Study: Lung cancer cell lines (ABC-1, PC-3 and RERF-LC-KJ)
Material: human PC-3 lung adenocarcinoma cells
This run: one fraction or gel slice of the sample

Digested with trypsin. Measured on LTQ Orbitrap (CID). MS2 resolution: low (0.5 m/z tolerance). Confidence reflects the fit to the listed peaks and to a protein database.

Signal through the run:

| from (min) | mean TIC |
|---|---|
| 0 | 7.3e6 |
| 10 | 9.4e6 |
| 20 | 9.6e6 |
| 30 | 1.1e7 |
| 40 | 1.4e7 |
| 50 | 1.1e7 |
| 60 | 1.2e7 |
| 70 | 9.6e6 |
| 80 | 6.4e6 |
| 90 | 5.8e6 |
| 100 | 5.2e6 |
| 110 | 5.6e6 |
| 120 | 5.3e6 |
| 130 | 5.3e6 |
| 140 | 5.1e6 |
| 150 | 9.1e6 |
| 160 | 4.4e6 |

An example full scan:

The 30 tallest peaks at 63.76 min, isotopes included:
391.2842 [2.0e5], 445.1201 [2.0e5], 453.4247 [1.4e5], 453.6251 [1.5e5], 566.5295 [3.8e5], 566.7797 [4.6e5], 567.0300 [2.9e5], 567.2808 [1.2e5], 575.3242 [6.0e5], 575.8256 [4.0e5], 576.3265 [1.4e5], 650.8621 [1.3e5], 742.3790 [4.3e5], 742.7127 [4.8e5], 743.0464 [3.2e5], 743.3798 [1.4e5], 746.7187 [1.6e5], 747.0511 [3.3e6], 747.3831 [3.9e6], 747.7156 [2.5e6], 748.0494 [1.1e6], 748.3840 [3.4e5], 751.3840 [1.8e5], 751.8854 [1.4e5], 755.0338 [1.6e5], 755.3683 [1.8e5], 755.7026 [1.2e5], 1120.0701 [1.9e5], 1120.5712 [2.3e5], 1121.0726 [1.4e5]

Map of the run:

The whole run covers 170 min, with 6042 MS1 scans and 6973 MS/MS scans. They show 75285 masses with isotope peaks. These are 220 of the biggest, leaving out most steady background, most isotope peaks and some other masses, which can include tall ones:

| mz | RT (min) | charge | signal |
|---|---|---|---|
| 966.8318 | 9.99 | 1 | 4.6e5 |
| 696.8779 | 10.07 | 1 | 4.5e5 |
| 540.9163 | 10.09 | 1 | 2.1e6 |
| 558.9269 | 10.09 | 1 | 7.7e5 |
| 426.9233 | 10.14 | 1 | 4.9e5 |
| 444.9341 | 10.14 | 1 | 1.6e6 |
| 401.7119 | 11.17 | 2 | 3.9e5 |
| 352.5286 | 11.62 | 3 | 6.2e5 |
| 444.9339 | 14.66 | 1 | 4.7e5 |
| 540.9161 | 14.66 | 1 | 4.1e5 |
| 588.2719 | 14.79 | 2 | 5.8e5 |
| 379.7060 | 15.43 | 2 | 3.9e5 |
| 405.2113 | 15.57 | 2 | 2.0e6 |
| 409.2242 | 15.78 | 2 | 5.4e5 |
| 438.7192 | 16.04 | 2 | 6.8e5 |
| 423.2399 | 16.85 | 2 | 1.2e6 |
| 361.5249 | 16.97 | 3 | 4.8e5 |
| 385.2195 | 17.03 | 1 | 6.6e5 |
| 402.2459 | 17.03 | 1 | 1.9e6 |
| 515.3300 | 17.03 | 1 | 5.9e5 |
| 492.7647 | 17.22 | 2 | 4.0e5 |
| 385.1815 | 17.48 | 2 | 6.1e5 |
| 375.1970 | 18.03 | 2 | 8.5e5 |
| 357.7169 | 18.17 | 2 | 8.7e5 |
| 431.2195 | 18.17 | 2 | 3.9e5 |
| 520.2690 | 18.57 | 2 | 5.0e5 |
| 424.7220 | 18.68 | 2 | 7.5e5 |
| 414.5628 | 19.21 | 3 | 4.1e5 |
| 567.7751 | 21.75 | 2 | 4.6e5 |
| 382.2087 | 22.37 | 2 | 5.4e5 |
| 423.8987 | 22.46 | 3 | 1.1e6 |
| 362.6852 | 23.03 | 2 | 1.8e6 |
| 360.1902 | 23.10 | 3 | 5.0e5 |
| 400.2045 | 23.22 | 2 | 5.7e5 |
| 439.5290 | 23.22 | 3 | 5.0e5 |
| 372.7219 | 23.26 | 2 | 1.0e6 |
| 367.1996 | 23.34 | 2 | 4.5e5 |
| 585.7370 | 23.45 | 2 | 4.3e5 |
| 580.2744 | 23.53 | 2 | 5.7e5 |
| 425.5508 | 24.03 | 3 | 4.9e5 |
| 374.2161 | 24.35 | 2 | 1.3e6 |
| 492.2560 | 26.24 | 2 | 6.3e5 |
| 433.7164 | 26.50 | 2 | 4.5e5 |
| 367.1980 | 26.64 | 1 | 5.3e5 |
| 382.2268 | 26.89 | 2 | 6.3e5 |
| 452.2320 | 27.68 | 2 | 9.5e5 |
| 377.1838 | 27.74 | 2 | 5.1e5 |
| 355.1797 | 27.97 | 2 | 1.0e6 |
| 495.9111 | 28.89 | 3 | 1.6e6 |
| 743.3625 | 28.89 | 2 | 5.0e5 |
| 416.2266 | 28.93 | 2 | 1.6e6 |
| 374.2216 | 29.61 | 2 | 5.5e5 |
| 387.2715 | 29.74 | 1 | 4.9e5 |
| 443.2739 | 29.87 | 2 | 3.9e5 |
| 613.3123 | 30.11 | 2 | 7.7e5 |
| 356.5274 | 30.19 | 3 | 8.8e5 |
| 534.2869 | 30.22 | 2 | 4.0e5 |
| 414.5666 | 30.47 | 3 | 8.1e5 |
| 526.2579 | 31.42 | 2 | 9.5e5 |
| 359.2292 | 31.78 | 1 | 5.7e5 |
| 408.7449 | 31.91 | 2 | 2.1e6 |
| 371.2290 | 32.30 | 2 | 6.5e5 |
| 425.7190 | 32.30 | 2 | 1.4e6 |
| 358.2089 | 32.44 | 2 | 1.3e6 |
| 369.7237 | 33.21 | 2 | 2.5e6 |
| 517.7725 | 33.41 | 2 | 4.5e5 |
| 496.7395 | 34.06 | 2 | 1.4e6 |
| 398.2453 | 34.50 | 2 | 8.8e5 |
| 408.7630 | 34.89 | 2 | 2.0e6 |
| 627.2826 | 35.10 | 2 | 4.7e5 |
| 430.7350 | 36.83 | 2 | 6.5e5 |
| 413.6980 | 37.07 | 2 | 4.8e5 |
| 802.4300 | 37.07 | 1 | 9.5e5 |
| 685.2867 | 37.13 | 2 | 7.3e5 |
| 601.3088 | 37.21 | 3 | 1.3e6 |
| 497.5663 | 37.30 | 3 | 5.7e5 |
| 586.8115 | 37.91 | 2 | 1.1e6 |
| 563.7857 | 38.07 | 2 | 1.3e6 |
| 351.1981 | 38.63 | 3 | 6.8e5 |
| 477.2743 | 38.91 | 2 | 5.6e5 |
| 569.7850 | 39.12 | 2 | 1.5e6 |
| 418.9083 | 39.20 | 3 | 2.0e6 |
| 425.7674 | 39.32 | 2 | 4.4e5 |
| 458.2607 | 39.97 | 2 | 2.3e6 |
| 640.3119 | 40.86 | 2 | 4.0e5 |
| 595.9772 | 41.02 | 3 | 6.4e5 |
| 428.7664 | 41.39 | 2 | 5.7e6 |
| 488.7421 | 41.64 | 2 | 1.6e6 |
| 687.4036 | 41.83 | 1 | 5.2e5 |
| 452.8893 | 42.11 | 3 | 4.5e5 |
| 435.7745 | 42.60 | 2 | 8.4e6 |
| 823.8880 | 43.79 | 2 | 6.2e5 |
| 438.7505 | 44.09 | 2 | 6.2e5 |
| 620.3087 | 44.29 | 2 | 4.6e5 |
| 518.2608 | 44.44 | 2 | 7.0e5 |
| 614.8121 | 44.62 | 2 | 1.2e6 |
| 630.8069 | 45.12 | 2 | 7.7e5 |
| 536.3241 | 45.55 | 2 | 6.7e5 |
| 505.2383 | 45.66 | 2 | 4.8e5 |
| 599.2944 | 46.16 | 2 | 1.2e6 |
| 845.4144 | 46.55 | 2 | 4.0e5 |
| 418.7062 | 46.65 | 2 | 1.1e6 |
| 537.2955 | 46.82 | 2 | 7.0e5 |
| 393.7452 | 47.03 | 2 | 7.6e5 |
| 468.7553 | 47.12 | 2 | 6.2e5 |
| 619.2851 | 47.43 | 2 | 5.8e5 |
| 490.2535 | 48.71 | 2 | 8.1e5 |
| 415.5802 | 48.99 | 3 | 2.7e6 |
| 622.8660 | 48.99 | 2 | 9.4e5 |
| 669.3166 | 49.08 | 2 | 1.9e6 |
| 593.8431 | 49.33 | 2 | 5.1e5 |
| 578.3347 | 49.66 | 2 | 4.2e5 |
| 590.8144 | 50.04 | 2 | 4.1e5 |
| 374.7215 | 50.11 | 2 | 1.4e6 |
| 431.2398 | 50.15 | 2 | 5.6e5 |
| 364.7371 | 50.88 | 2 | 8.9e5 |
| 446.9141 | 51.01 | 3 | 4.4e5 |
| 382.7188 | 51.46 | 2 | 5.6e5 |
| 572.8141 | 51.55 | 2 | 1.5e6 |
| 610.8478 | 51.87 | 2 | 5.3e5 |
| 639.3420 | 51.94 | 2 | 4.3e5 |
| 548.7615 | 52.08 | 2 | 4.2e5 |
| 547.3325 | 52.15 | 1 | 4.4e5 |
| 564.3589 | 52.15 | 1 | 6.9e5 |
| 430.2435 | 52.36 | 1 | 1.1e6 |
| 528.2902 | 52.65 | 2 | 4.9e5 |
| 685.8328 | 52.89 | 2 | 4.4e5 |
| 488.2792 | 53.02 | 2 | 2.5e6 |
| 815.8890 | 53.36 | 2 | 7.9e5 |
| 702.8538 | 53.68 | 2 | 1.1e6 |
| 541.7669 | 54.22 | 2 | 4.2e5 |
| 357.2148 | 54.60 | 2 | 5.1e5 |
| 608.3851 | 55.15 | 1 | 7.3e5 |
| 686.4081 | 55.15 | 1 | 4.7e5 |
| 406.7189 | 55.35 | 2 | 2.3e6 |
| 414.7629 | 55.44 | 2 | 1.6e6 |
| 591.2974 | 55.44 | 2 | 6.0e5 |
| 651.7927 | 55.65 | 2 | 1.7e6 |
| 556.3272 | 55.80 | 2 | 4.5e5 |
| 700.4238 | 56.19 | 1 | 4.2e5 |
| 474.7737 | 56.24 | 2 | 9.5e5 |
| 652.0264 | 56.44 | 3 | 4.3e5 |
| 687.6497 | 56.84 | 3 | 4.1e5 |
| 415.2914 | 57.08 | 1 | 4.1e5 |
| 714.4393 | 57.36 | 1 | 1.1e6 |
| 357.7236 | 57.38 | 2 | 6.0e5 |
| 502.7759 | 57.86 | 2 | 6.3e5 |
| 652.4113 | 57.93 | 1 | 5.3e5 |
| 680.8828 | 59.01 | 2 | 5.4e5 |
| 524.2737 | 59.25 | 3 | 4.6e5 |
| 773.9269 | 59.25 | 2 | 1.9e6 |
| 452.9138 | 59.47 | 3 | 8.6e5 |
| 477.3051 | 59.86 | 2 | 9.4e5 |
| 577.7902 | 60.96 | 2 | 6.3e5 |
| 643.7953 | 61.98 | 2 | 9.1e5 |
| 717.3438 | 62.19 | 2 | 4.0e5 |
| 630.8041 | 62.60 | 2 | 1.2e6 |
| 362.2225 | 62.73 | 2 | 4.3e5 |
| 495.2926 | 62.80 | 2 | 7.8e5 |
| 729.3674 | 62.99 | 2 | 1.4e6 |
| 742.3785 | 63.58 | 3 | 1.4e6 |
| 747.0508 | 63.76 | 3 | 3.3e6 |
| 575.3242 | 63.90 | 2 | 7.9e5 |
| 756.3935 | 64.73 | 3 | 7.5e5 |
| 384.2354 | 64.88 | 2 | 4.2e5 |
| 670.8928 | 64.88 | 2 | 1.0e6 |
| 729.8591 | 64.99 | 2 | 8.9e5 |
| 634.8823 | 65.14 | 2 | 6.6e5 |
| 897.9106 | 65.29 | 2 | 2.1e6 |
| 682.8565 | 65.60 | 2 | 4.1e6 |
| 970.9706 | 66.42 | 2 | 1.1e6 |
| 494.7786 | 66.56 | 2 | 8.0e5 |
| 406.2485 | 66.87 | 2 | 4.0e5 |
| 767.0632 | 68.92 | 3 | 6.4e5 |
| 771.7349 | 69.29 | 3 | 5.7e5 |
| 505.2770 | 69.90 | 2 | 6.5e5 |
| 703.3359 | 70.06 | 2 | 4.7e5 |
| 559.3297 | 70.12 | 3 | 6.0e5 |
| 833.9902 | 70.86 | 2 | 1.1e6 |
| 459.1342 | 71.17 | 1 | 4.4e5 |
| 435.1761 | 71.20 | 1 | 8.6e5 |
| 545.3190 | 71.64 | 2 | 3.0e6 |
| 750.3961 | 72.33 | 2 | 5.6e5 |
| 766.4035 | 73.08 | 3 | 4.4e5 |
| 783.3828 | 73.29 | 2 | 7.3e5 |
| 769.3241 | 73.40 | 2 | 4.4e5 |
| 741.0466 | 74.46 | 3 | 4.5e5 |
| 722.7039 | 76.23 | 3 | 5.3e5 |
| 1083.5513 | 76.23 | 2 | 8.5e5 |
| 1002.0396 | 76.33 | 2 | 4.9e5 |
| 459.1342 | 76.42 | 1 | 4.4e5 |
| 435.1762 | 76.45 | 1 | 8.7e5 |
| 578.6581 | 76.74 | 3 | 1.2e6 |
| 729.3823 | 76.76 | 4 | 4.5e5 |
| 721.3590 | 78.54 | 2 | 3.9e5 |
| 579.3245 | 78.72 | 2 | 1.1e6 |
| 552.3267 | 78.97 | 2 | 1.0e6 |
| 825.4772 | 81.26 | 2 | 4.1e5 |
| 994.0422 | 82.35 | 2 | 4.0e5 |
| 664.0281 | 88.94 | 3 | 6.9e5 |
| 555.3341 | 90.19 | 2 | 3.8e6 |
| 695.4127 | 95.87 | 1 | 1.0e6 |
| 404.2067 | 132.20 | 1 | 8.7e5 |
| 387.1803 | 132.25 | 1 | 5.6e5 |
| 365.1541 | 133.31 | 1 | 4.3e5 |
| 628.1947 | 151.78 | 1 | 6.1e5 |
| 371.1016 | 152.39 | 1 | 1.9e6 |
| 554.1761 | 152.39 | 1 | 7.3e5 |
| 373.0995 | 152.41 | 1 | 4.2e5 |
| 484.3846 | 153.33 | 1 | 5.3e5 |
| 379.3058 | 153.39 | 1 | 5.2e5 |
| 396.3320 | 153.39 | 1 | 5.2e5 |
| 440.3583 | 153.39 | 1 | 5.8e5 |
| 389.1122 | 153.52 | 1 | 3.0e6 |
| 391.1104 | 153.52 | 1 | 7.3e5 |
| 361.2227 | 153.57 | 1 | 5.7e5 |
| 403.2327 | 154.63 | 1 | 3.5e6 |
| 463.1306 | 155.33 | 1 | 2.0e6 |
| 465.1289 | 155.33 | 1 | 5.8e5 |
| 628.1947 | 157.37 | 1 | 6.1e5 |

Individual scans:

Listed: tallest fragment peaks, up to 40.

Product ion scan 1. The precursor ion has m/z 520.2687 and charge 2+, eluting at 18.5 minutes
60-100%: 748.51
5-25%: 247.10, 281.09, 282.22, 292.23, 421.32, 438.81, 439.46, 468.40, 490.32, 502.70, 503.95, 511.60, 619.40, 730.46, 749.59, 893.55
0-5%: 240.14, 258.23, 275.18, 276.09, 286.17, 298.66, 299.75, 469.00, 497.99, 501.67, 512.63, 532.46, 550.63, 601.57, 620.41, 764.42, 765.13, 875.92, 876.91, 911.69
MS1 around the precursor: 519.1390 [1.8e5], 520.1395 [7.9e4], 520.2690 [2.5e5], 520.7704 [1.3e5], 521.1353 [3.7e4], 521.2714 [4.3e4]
Best match: YKEETIEK
Match confidence: 99%
Runners-up: nothing close
From: Large ribosomal subunit protein uL24 (RPL26, P61254)
Peak assignments:
m/z 258.23: y2-18
m/z 275.18: b2-17
m/z 292.23: b2
m/z 421.32: b3
m/z 438.81: y7^2
m/z 490.32: y4
m/z 511.60: precursor-18^2
m/z 619.40: y5
m/z 620.41: y5 M+1
m/z 730.46: y6-18
m/z 748.51: y6
m/z 749.59: y6 M+1
m/z 764.42: b6
m/z 893.55: b7

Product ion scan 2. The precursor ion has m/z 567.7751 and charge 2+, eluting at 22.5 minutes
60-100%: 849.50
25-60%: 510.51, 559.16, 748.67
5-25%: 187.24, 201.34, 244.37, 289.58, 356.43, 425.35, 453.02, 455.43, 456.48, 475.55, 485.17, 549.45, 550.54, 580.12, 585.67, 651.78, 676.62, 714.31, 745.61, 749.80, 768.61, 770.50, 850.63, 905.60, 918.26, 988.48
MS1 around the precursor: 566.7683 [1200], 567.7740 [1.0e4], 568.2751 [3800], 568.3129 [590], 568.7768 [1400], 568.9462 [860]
Best match: DAVTYTEHAK
Match confidence: 99%
Runners-up: nothing close
From: Histone H4 (H4C1, P62805)
Peak assignments:
m/z 187.24: b2
m/z 201.34: y2-17
m/z 425.35: y7^2
m/z 510.51: y9^2
m/z 559.16: precursor-18^2
m/z 585.67: y5
m/z 651.78: b6
m/z 748.67: y6
m/z 749.80: y6 M+1
m/z 849.50: y7
m/z 850.63: y7 M+1
m/z 988.48: b9

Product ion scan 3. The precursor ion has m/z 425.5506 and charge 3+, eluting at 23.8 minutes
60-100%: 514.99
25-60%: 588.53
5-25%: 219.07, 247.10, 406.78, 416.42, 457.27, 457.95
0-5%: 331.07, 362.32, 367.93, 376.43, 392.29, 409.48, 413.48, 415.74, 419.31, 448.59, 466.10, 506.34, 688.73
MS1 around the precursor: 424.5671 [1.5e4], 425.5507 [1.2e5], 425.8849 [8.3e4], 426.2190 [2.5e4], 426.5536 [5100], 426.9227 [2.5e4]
Best match: VFDPQNDKPSK
Match confidence: 99%
Runners-up: nothing close
From: Actin-related protein 2/3 complex subunit 3 (ARPC3, O15145)
Peak assignments:
m/z 219.07: a2
m/z 247.10: b2
m/z 362.32: b3
m/z 457.27: y8^2
m/z 514.99: y9^2
m/z 588.53: y10^2

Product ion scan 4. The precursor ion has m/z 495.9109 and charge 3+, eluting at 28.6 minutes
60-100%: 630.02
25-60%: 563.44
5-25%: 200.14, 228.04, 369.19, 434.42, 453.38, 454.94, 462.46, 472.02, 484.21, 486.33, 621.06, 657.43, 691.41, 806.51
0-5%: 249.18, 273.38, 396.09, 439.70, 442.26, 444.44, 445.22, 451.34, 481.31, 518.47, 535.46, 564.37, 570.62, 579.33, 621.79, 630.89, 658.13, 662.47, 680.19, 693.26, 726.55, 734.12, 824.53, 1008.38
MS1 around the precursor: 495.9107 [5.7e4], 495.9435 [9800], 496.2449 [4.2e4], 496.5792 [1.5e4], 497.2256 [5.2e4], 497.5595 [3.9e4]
Best match: NIIHGSDSVESAEK
Match confidence: 99%
Runners-up: nothing close
From: Nucleoside diphosphate kinase A (NME1, P15531)
Peak assignments:
m/z 200.14: a2
m/z 228.04: b2
m/z 369.19: b7^2
m/z 434.42: y4
m/z 462.46: b9^2
m/z 535.46: b5
m/z 563.44: y5
m/z 564.37: y5 M+1
m/z 621.06: y12-18^2
m/z 630.02: y12^2
m/z 662.47: y6
m/z 806.51: b8-18
m/z 824.53: b8
m/z 1008.38: y10

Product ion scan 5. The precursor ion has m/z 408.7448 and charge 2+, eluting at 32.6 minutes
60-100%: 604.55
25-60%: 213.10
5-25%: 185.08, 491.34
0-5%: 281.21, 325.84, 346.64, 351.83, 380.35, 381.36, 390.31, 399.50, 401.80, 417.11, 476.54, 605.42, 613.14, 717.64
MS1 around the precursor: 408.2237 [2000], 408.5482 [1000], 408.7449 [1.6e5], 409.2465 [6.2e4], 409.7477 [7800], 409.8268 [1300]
Best match: VLLGETGK
Match confidence: 98%
Runners-up: nothing close
From: Small ribosomal subunit protein uS17 (RPS11, P62280)
Peak assignments:
m/z 185.08: a2
m/z 213.10: b2
m/z 491.34: y5
m/z 604.55: y6
m/z 605.42: y6 M+1

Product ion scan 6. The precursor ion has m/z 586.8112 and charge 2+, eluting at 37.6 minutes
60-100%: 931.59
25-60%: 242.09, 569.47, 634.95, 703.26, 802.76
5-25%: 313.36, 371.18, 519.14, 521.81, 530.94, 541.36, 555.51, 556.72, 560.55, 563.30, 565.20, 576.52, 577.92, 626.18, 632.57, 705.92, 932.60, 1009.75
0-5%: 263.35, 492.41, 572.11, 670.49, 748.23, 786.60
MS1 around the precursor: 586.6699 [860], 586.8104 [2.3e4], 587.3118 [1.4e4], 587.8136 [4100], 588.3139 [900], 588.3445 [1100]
Best match: IQEVADELQK
Match confidence: 90%
Runners-up: nothing close
From: ADP-ribosylation factor 4 (ARF4, P18085)
Peak assignments:
m/z 242.09: b2
m/z 371.18: b3
m/z 541.36: b5
m/z 577.92: precursor-18^2
m/z 632.57: y5
m/z 703.26: y6
m/z 802.76: y7
m/z 931.59: y8
m/z 932.60: y8 M+1

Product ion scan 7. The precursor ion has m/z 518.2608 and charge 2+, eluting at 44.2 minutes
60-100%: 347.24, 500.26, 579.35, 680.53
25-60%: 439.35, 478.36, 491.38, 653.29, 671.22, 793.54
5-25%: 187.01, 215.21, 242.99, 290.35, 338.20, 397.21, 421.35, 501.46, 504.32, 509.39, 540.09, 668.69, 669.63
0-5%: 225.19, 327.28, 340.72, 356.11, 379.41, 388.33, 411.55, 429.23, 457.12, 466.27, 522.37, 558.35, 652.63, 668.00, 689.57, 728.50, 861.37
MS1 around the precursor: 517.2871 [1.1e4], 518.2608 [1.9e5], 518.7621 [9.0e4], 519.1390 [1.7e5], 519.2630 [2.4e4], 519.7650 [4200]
Best match: ELLTTMGDR
Match confidence: 99%
Runners-up: nothing close
From: Myosin regulatory light chain 12A (MYL12A, P19105) (or a close relative)
Peak assignments:
m/z 215.21: a2
m/z 225.19: b2-18
m/z 338.20: b3-18
m/z 340.72: y6^2
m/z 347.24: y3
m/z 439.35: b4-18
m/z 478.36: y4
m/z 509.39: precursor-18^2
m/z 558.35: b5
m/z 579.35: y5
m/z 671.22: b6-18
m/z 680.53: y6
m/z 689.57: b6
m/z 728.50: b7-18
m/z 793.54: y7
m/z 861.37: b8

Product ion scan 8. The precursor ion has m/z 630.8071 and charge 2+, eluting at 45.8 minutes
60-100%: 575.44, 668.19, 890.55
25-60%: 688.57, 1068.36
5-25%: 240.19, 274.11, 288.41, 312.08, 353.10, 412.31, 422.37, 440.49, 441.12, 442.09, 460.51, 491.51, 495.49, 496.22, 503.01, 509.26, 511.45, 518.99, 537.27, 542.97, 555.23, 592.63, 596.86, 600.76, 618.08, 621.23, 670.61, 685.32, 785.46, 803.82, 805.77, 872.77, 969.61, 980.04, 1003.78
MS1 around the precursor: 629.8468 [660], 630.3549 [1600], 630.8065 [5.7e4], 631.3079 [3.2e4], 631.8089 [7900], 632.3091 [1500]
Best match: EQISDIDDAVR
Match confidence: 99%
Runners-up: nothing close
From: Activated RNA polymerase II transcriptional coactivator p15 (SUB1, P53999)
Peak assignments:
m/z 240.19: b2-18
m/z 274.11: y2
m/z 288.41: y5^2
m/z 440.49: b4-18
m/z 460.51: y4
m/z 555.23: b5-18
m/z 575.44: y5
m/z 670.61: y6-18
m/z 688.57: y6
m/z 785.46: y7-18
m/z 890.55: y8
m/z 969.61: b9-18
m/z 1003.78: y9

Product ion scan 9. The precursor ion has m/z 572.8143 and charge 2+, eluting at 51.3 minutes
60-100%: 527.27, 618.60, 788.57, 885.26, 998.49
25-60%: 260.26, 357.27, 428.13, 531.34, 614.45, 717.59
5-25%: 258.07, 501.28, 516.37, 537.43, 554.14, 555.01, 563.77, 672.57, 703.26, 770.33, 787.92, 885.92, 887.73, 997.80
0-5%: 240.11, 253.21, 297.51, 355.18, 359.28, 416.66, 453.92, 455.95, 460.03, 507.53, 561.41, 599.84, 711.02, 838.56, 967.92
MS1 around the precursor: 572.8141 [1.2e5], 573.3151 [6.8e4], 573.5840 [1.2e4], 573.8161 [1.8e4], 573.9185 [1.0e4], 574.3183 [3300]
Best match: (+42.01)-ASGVAVSDGVIK
Match confidence: 99%
Runners-up: nothing close
From: Cofilin-1 (CFL1, P23528)
Peak assignments:
m/z 240.11: b3-18
m/z 258.07: b3
m/z 260.26: y2
m/z 357.27: b4
m/z 428.13: b5
m/z 516.37: y11^2
m/z 527.27: b6
m/z 531.34: y5
m/z 563.77: precursor-18^2
m/z 614.45: b7
m/z 618.60: y6
m/z 717.59: y7
m/z 788.57: y8
m/z 885.26: b10
m/z 887.73: y9
m/z 998.49: b11

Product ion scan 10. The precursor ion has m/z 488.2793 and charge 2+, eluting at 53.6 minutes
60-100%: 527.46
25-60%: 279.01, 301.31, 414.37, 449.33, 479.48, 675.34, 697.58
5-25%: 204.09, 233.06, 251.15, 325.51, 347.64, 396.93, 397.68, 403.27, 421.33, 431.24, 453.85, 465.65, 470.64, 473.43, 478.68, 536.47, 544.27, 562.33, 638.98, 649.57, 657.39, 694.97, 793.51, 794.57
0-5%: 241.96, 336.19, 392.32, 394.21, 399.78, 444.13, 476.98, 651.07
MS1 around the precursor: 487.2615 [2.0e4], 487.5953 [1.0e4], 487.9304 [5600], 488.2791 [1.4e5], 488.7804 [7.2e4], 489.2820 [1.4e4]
Best match: YDGIILPGK
Match confidence: 99%
Runners-up: nothing close
From: Large ribosomal subunit protein uL5 (RPL11, P62913)
Peak assignments:
m/z 204.09: y2
m/z 251.15: a2
m/z 279.01: b2
m/z 301.31: y3
m/z 336.19: b3
m/z 414.37: y4
m/z 421.33: a4
m/z 431.24: b4-18
m/z 449.33: b4
m/z 479.48: precursor-18^2
m/z 527.46: y5
m/z 544.27: b5-18
m/z 562.33: b5
m/z 657.39: b6-18
m/z 675.34: b6
m/z 697.58: y7

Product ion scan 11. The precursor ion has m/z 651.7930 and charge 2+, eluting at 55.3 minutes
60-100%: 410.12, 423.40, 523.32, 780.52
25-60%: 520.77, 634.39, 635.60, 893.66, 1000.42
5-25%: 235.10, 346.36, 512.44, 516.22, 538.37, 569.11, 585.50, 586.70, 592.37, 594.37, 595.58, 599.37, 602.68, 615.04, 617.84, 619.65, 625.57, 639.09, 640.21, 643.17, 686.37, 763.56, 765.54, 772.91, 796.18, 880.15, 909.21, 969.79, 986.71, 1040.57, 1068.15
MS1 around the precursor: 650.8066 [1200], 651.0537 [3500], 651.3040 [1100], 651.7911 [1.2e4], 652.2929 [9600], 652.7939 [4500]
Best match: DFM(+15.99)IQGGDFTR
Match confidence: 99%
Runners-up: nothing close
From: Peptidyl-prolyl cis-trans isomerase B (PPIB, P23284)
Peak assignments:
m/z 235.10: a2
m/z 410.12: b3
m/z 423.40: y3
m/z 520.77: y9^2
m/z 523.32: b4
m/z 538.37: y4
m/z 594.37: y10^2
m/z 634.39: b5-17 or y6-18
m/z 643.17: precursor-18^2
m/z 765.54: b7
m/z 780.52: y7
m/z 893.66: y8
m/z 1040.57: y9

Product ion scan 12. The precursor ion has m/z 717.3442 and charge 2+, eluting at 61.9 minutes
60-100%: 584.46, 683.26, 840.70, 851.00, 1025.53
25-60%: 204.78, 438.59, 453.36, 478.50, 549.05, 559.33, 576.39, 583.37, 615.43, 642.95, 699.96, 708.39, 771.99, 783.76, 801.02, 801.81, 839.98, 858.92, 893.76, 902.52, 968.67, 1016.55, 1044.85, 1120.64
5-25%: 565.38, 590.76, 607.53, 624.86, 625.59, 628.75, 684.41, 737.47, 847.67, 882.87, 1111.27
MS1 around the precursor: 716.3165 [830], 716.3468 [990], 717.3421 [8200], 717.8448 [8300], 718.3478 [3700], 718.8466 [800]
Best match: GFGFGQGAGALVHSE
Match confidence: 90%
Runners-up: nothing close
From: Cysteine and glycine-rich protein 1 (CSRP1, P21291)
Peak assignments:
m/z 576.39: b6-18
m/z 584.46: y5
m/z 615.43: y13^2
m/z 708.39: precursor-18^2
m/z 783.76: y8
m/z 840.70: y9
m/z 968.67: y10
m/z 1025.53: y11

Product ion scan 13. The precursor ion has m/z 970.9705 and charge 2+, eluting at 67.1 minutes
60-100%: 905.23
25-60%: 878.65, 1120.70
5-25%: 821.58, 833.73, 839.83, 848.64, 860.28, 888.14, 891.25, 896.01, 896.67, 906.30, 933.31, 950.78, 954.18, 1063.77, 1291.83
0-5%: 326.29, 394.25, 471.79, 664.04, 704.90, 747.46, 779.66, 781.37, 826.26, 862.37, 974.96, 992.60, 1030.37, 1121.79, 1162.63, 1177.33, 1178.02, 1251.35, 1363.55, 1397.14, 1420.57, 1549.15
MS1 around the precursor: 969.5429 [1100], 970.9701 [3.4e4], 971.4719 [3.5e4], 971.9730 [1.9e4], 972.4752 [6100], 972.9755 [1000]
Best match: LGEHNIDVLEGNEQFIN
Match confidence: 99%
Runners-up: nothing close
From: Trypsin (P00761, Sus scrofa), a common contaminant
Peak assignments:
m/z 747.46: y6-17
m/z 779.66: b7
m/z 821.58: y7
m/z 839.83: b15-18^2
m/z 848.64: b15^2
m/z 878.65: b8
m/z 905.23: b16^2
m/z 950.78: y8
m/z 1063.77: y9
m/z 1120.70: b10
m/z 1121.79: b10 M+1
m/z 1162.63: y10
m/z 1178.02: b11
m/z 1291.83: b12
m/z 1549.15: b14

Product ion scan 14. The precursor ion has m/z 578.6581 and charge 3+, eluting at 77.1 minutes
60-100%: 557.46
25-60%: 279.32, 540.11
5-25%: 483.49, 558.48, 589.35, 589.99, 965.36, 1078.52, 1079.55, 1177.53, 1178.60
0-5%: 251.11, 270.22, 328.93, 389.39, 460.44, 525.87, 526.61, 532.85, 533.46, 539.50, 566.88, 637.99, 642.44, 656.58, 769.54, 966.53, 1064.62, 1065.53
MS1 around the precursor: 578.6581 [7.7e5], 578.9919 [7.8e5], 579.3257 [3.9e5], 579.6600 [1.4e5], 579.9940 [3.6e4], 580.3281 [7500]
Best match: DYLHLPPEIVPATLR
Match confidence: 99%
Runners-up: nothing close
From: Small ribosomal subunit protein eS10 (RPS10, P46783)
Peak assignments:
m/z 279.32: b2 or y5^2
m/z 328.93: y6^2
m/z 389.39: y3
m/z 460.44: y4
m/z 483.49: b8^2
m/z 539.50: y5-18
m/z 540.11: b9^2
m/z 557.46: y5
m/z 558.48: y5 M+1
m/z 589.35: b10^2
m/z 642.44: b5
m/z 656.58: y6
m/z 769.54: y7
m/z 965.36: b8
m/z 966.53: b8 M+1
m/z 1078.52: b9
m/z 1079.55: b9 M+1
m/z 1177.53: b10
m/z 1178.60: b10 M+1

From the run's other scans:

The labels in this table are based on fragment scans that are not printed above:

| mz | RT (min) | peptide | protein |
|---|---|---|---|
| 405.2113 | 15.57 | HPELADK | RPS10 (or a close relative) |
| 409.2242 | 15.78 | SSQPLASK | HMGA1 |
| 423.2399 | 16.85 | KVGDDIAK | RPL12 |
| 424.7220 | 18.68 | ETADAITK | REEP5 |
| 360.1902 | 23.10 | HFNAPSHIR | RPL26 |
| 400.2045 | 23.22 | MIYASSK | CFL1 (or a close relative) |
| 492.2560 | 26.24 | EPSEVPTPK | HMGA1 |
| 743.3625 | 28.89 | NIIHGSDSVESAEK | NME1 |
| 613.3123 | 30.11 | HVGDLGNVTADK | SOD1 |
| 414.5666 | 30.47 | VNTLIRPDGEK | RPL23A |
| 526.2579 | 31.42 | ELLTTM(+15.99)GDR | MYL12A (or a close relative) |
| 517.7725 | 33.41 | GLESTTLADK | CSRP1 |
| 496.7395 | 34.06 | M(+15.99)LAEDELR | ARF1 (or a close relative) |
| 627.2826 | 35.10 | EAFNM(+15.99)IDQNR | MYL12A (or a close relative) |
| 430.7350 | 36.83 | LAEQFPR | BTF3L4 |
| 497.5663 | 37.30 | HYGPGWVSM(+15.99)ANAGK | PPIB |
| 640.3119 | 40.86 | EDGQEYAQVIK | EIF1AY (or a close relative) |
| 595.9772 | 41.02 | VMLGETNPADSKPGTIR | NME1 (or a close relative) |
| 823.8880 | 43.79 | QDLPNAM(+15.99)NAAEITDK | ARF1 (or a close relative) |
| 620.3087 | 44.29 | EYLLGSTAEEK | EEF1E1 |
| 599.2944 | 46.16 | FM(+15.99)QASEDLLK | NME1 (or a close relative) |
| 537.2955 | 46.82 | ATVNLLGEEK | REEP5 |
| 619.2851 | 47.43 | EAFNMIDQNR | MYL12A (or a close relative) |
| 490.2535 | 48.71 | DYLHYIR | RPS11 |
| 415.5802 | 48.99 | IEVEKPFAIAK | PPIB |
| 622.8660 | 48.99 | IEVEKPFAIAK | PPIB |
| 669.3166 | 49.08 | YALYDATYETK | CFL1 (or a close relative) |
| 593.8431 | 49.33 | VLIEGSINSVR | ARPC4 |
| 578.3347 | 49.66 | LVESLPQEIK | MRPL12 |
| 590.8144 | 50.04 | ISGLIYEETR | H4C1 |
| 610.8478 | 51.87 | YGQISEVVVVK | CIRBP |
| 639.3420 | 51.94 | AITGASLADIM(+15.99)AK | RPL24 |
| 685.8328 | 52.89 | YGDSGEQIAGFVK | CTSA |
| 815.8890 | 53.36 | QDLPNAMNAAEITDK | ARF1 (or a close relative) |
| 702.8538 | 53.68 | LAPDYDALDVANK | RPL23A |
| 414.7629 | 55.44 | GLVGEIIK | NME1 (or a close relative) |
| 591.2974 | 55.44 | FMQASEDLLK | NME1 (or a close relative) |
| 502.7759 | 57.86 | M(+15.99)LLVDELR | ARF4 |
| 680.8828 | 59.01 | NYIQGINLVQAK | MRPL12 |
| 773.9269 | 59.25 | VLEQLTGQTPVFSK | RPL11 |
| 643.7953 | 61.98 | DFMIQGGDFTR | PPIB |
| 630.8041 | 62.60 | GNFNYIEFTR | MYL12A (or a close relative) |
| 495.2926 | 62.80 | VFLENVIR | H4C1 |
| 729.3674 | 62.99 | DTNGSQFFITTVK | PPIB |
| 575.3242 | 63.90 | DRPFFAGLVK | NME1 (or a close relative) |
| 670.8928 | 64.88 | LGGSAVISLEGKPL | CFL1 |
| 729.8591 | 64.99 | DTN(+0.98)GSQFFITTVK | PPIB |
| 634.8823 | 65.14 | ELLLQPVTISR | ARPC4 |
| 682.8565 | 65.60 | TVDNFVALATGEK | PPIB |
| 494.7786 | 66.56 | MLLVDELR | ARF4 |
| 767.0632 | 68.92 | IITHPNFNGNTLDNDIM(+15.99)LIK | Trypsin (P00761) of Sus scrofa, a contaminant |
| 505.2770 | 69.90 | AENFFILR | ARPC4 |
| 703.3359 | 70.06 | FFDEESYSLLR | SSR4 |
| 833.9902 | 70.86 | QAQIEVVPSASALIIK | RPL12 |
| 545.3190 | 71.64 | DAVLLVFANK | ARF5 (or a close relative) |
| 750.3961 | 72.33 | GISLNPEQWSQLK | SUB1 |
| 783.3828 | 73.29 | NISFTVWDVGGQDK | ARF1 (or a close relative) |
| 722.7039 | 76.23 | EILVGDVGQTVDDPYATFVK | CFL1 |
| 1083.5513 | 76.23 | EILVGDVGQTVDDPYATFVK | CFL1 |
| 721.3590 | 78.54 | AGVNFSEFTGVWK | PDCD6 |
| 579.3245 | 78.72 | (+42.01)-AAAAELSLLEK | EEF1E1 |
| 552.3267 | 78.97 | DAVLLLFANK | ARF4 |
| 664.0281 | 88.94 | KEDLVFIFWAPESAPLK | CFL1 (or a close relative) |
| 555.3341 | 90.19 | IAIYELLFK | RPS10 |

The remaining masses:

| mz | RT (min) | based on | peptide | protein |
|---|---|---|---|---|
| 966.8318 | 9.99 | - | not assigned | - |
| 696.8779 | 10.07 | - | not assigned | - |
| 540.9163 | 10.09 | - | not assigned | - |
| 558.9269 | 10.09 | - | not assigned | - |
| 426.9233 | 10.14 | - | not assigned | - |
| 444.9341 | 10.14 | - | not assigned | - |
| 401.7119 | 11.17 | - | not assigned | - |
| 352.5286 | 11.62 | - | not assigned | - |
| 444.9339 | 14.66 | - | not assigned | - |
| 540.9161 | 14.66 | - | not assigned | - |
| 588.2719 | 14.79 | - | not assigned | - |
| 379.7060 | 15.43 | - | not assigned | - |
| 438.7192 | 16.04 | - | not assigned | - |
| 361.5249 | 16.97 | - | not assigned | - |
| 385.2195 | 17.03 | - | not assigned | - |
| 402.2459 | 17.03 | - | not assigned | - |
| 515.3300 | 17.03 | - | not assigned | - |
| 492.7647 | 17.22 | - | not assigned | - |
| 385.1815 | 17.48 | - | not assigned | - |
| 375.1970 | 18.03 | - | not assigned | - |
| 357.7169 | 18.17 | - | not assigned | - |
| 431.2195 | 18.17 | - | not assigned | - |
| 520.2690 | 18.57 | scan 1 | YKEETIEK | RPL26 |
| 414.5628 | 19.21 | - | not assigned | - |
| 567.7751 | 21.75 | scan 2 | DAVTYTEHAK | H4C1 |
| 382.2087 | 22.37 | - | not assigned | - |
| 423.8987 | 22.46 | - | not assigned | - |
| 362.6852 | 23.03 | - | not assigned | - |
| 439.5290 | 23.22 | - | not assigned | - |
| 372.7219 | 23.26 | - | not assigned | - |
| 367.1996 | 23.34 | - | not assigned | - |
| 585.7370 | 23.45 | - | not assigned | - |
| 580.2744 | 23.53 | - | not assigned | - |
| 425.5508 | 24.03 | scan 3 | VFDPQNDKPSK | ARPC3 |
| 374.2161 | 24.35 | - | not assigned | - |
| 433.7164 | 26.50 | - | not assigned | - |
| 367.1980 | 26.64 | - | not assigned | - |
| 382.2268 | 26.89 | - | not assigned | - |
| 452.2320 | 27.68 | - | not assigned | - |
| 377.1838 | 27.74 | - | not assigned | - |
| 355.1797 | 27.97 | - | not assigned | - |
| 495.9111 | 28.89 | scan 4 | NIIHGSDSVESAEK | NME1 |
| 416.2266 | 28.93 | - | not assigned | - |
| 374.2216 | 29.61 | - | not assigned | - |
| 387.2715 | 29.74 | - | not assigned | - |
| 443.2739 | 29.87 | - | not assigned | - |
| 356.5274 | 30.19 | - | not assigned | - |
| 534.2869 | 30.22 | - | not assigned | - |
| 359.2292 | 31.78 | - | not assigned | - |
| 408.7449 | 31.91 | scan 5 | VLLGETGK | RPS11 |
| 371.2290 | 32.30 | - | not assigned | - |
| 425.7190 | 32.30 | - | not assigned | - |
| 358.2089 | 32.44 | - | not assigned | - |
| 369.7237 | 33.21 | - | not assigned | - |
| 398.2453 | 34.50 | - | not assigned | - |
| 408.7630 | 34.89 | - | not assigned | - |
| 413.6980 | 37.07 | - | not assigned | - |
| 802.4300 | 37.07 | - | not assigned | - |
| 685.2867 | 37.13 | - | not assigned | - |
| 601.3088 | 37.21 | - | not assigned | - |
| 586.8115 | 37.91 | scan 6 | IQEVADELQK | ARF4 |
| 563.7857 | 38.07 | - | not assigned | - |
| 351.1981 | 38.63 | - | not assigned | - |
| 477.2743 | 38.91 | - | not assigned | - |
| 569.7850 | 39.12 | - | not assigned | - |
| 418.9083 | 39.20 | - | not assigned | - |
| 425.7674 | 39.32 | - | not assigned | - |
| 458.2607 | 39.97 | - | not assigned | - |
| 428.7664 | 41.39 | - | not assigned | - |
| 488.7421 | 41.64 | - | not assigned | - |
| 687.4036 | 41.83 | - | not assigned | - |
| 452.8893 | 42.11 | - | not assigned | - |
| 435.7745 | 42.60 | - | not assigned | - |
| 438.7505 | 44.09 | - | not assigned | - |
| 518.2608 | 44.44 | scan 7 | ELLTTMGDR | MYL12A (or a close relative) |
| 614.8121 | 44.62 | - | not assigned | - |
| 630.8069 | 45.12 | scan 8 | EQISDIDDAVR | SUB1 |
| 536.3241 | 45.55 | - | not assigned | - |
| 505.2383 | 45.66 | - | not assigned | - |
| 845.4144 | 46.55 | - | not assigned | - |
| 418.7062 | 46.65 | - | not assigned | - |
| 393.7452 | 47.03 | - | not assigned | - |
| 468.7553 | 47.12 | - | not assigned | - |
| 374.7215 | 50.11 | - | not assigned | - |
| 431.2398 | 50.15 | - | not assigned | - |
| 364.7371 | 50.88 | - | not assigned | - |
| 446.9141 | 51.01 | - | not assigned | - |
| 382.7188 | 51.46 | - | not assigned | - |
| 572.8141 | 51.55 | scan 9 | (+42.01)-ASGVAVSDGVIK | CFL1 |
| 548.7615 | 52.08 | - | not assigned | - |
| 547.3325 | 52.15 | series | likely an ethoxylated polymer, in a series 44.026 Da apart in neutral mass | - |
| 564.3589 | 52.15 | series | likely an ethoxylated polymer, in a series 44.026 Da apart in neutral mass | - |
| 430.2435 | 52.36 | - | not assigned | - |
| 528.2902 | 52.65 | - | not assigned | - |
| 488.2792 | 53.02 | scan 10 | YDGIILPGK | RPL11 |
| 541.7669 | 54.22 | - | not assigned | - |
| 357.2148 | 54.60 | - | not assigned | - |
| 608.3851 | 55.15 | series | likely an ethoxylated polymer, in a series 44.026 Da apart in neutral mass | - |
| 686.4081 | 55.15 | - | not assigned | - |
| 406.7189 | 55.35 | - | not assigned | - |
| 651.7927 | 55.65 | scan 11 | DFM(+15.99)IQGGDFTR | PPIB |
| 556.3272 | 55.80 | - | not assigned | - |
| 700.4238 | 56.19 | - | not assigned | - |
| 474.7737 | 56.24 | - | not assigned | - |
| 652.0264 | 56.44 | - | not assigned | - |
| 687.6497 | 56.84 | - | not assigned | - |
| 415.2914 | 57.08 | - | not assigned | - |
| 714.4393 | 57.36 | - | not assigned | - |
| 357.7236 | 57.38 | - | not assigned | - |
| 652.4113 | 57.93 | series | likely an ethoxylated polymer, in a series 44.026 Da apart in neutral mass | - |
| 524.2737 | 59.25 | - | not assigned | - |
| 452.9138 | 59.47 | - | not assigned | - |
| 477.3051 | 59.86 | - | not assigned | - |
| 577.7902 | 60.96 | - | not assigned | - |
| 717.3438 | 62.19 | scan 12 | GFGFGQGAGALVHSE | CSRP1 |
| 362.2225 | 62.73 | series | likely an ethoxylated polymer, in a series 44.026 Da apart in neutral mass | - |
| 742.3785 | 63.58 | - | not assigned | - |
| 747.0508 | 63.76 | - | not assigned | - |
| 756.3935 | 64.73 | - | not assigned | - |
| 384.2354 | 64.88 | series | likely an ethoxylated polymer, in a series 44.026 Da apart in neutral mass | - |
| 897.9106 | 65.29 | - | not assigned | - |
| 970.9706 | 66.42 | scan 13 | LGEHNIDVLEGNEQFIN | Trypsin (P00761) of Sus scrofa, a contaminant |
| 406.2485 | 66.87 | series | likely an ethoxylated polymer, in a series 44.026 Da apart in neutral mass | - |
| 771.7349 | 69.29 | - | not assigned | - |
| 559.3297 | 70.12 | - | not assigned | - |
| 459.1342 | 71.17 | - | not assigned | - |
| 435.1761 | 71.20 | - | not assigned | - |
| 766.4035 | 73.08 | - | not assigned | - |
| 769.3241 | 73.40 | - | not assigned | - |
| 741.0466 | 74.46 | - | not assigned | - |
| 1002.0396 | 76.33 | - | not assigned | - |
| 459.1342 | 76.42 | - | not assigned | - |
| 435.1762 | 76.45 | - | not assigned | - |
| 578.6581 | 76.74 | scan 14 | DYLHLPPEIVPATLR | RPS10 |
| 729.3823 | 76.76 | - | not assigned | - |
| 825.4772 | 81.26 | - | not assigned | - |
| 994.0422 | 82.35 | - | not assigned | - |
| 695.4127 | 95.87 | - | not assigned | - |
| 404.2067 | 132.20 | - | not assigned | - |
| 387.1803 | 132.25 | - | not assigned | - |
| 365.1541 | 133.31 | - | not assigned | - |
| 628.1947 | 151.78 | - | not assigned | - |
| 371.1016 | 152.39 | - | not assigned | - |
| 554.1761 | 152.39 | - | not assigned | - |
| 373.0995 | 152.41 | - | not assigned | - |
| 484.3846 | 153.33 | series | likely an ethoxylated polymer, in a series 44.026 Da apart in neutral mass | - |
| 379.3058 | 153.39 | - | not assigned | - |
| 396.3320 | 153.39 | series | likely an ethoxylated polymer, in a series 44.026 Da apart in neutral mass | - |
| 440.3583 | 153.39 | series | likely an ethoxylated polymer, in a series 44.026 Da apart in neutral mass | - |
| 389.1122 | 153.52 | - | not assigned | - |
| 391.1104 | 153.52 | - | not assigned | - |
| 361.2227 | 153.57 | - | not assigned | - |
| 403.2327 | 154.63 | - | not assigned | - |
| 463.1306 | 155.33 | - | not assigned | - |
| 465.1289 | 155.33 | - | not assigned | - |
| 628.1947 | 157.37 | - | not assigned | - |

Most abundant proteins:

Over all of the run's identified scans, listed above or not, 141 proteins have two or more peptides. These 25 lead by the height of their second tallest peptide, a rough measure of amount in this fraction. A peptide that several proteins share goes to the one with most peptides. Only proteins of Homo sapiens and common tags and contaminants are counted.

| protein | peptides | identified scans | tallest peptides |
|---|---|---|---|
| Peptidyl-prolyl cis-trans isomerase B (PPIB, P23284) | 10 | 30 | 4.1e6 2.6e6 2.4e6 |
| Trypsin (P00761, Sus scrofa), a common contaminant | 5 | 14 | 7.2e6 2.1e6 1.4e6 |
| Small ribosomal subunit protein eS10 (RPS10, P46783) | 8 | 16 | 3.8e6 2.0e6 1.5e6 |
| Large ribosomal subunit protein uL5 (RPL11, P62913) | 3 | 7 | 2.5e6 1.9e6 7.5e4 |
| Nucleoside diphosphate kinase A (NME1, P15531) | 7 | 15 | 1.6e6 1.6e6 1.6e6 |
| Cofilin-1 (CFL1, P23528) | 8 | 15 | 1.9e6 1.5e6 1.0e6 |
| Large ribosomal subunit protein uL11 (RPL12, P30050) | 4 | 7 | 2.1e6 1.2e6 1.2e6 |
| ADP-ribosylation factor 4 (ARF4, P18085) | 7 | 19 | 2.5e6 1.1e6 1.0e6 |
| Myosin regulatory light chain 12A (MYL12A, P19105) (or a close relative) | 6 | 13 | 1.2e6 9.5e5 9.5e5 |
| Small ribosomal subunit protein uS17 (RPS11, P62280) | 3 | 3 | 2.1e6 8.4e5 8.1e5 |
| Large ribosomal subunit protein uL23 (RPL23A, P62750) | 8 | 9 | 1.1e6 8.1e5 3.4e5 |
| ADP-ribosylation factor 1 (ARF1, P84077) (or a close relative) | 3 | 7 | 1.4e6 7.9e5 7.3e5 |
| Receptor expression-enhancing protein 5 (REEP5, Q00765) | 2 | 2 | 7.5e5 7.0e5 |
| Actin-related protein 2/3 complex subunit 4 (ARPC4, P59998) | 4 | 6 | 6.6e5 6.5e5 5.1e5 |
| High mobility group protein HMG-I/HMG-Y (HMGA1, P17096) | 3 | 4 | 7.0e5 6.3e5 5.4e5 |
| Activated RNA polymerase II transcriptional coactivator p15 (SUB1, P53999) | 5 | 9 | 7.7e5 5.6e5 2.9e5 |
| Large ribosomal subunit protein uL24 (RPL26, P61254) | 6 | 6 | 5.4e5 5.0e5 5.0e5 |
| Histone H4 (H4C1, P62805) | 5 | 8 | 7.8e5 4.6e5 4.1e5 |
| Eukaryotic translation elongation factor 1 epsilon-1 (EEF1E1, O43324) | 6 | 7 | 1.1e6 4.6e5 2.6e5 |
| Large ribosomal subunit protein bL12m (MRPL12, P52815) | 4 | 4 | 5.4e5 4.2e5 2.6e5 |
| Eukaryotic translation initiation factor 1A, Y-chromosomal (EIF1AY, O14602) (or a close relative) | 3 | 4 | 4.6e5 4.0e5 1.8e5 |
| Cysteine and glycine-rich protein 1 (CSRP1, P21291) | 3 | 4 | 4.5e5 4.0e5 1.0e5 |
| Cold-inducible RNA-binding protein (CIRBP, Q14011) | 4 | 5 | 5.3e5 3.9e5 2.5e5 |
| Superoxide dismutase [Cu-Zn] (SOD1, P00441) | 3 | 4 | 7.7e5 3.6e5 2.4e5 |
| NEDD8-conjugating enzyme Ubc12 (UBE2M, P61081) | 2 | 2 | 3.8e5 3.6e5 |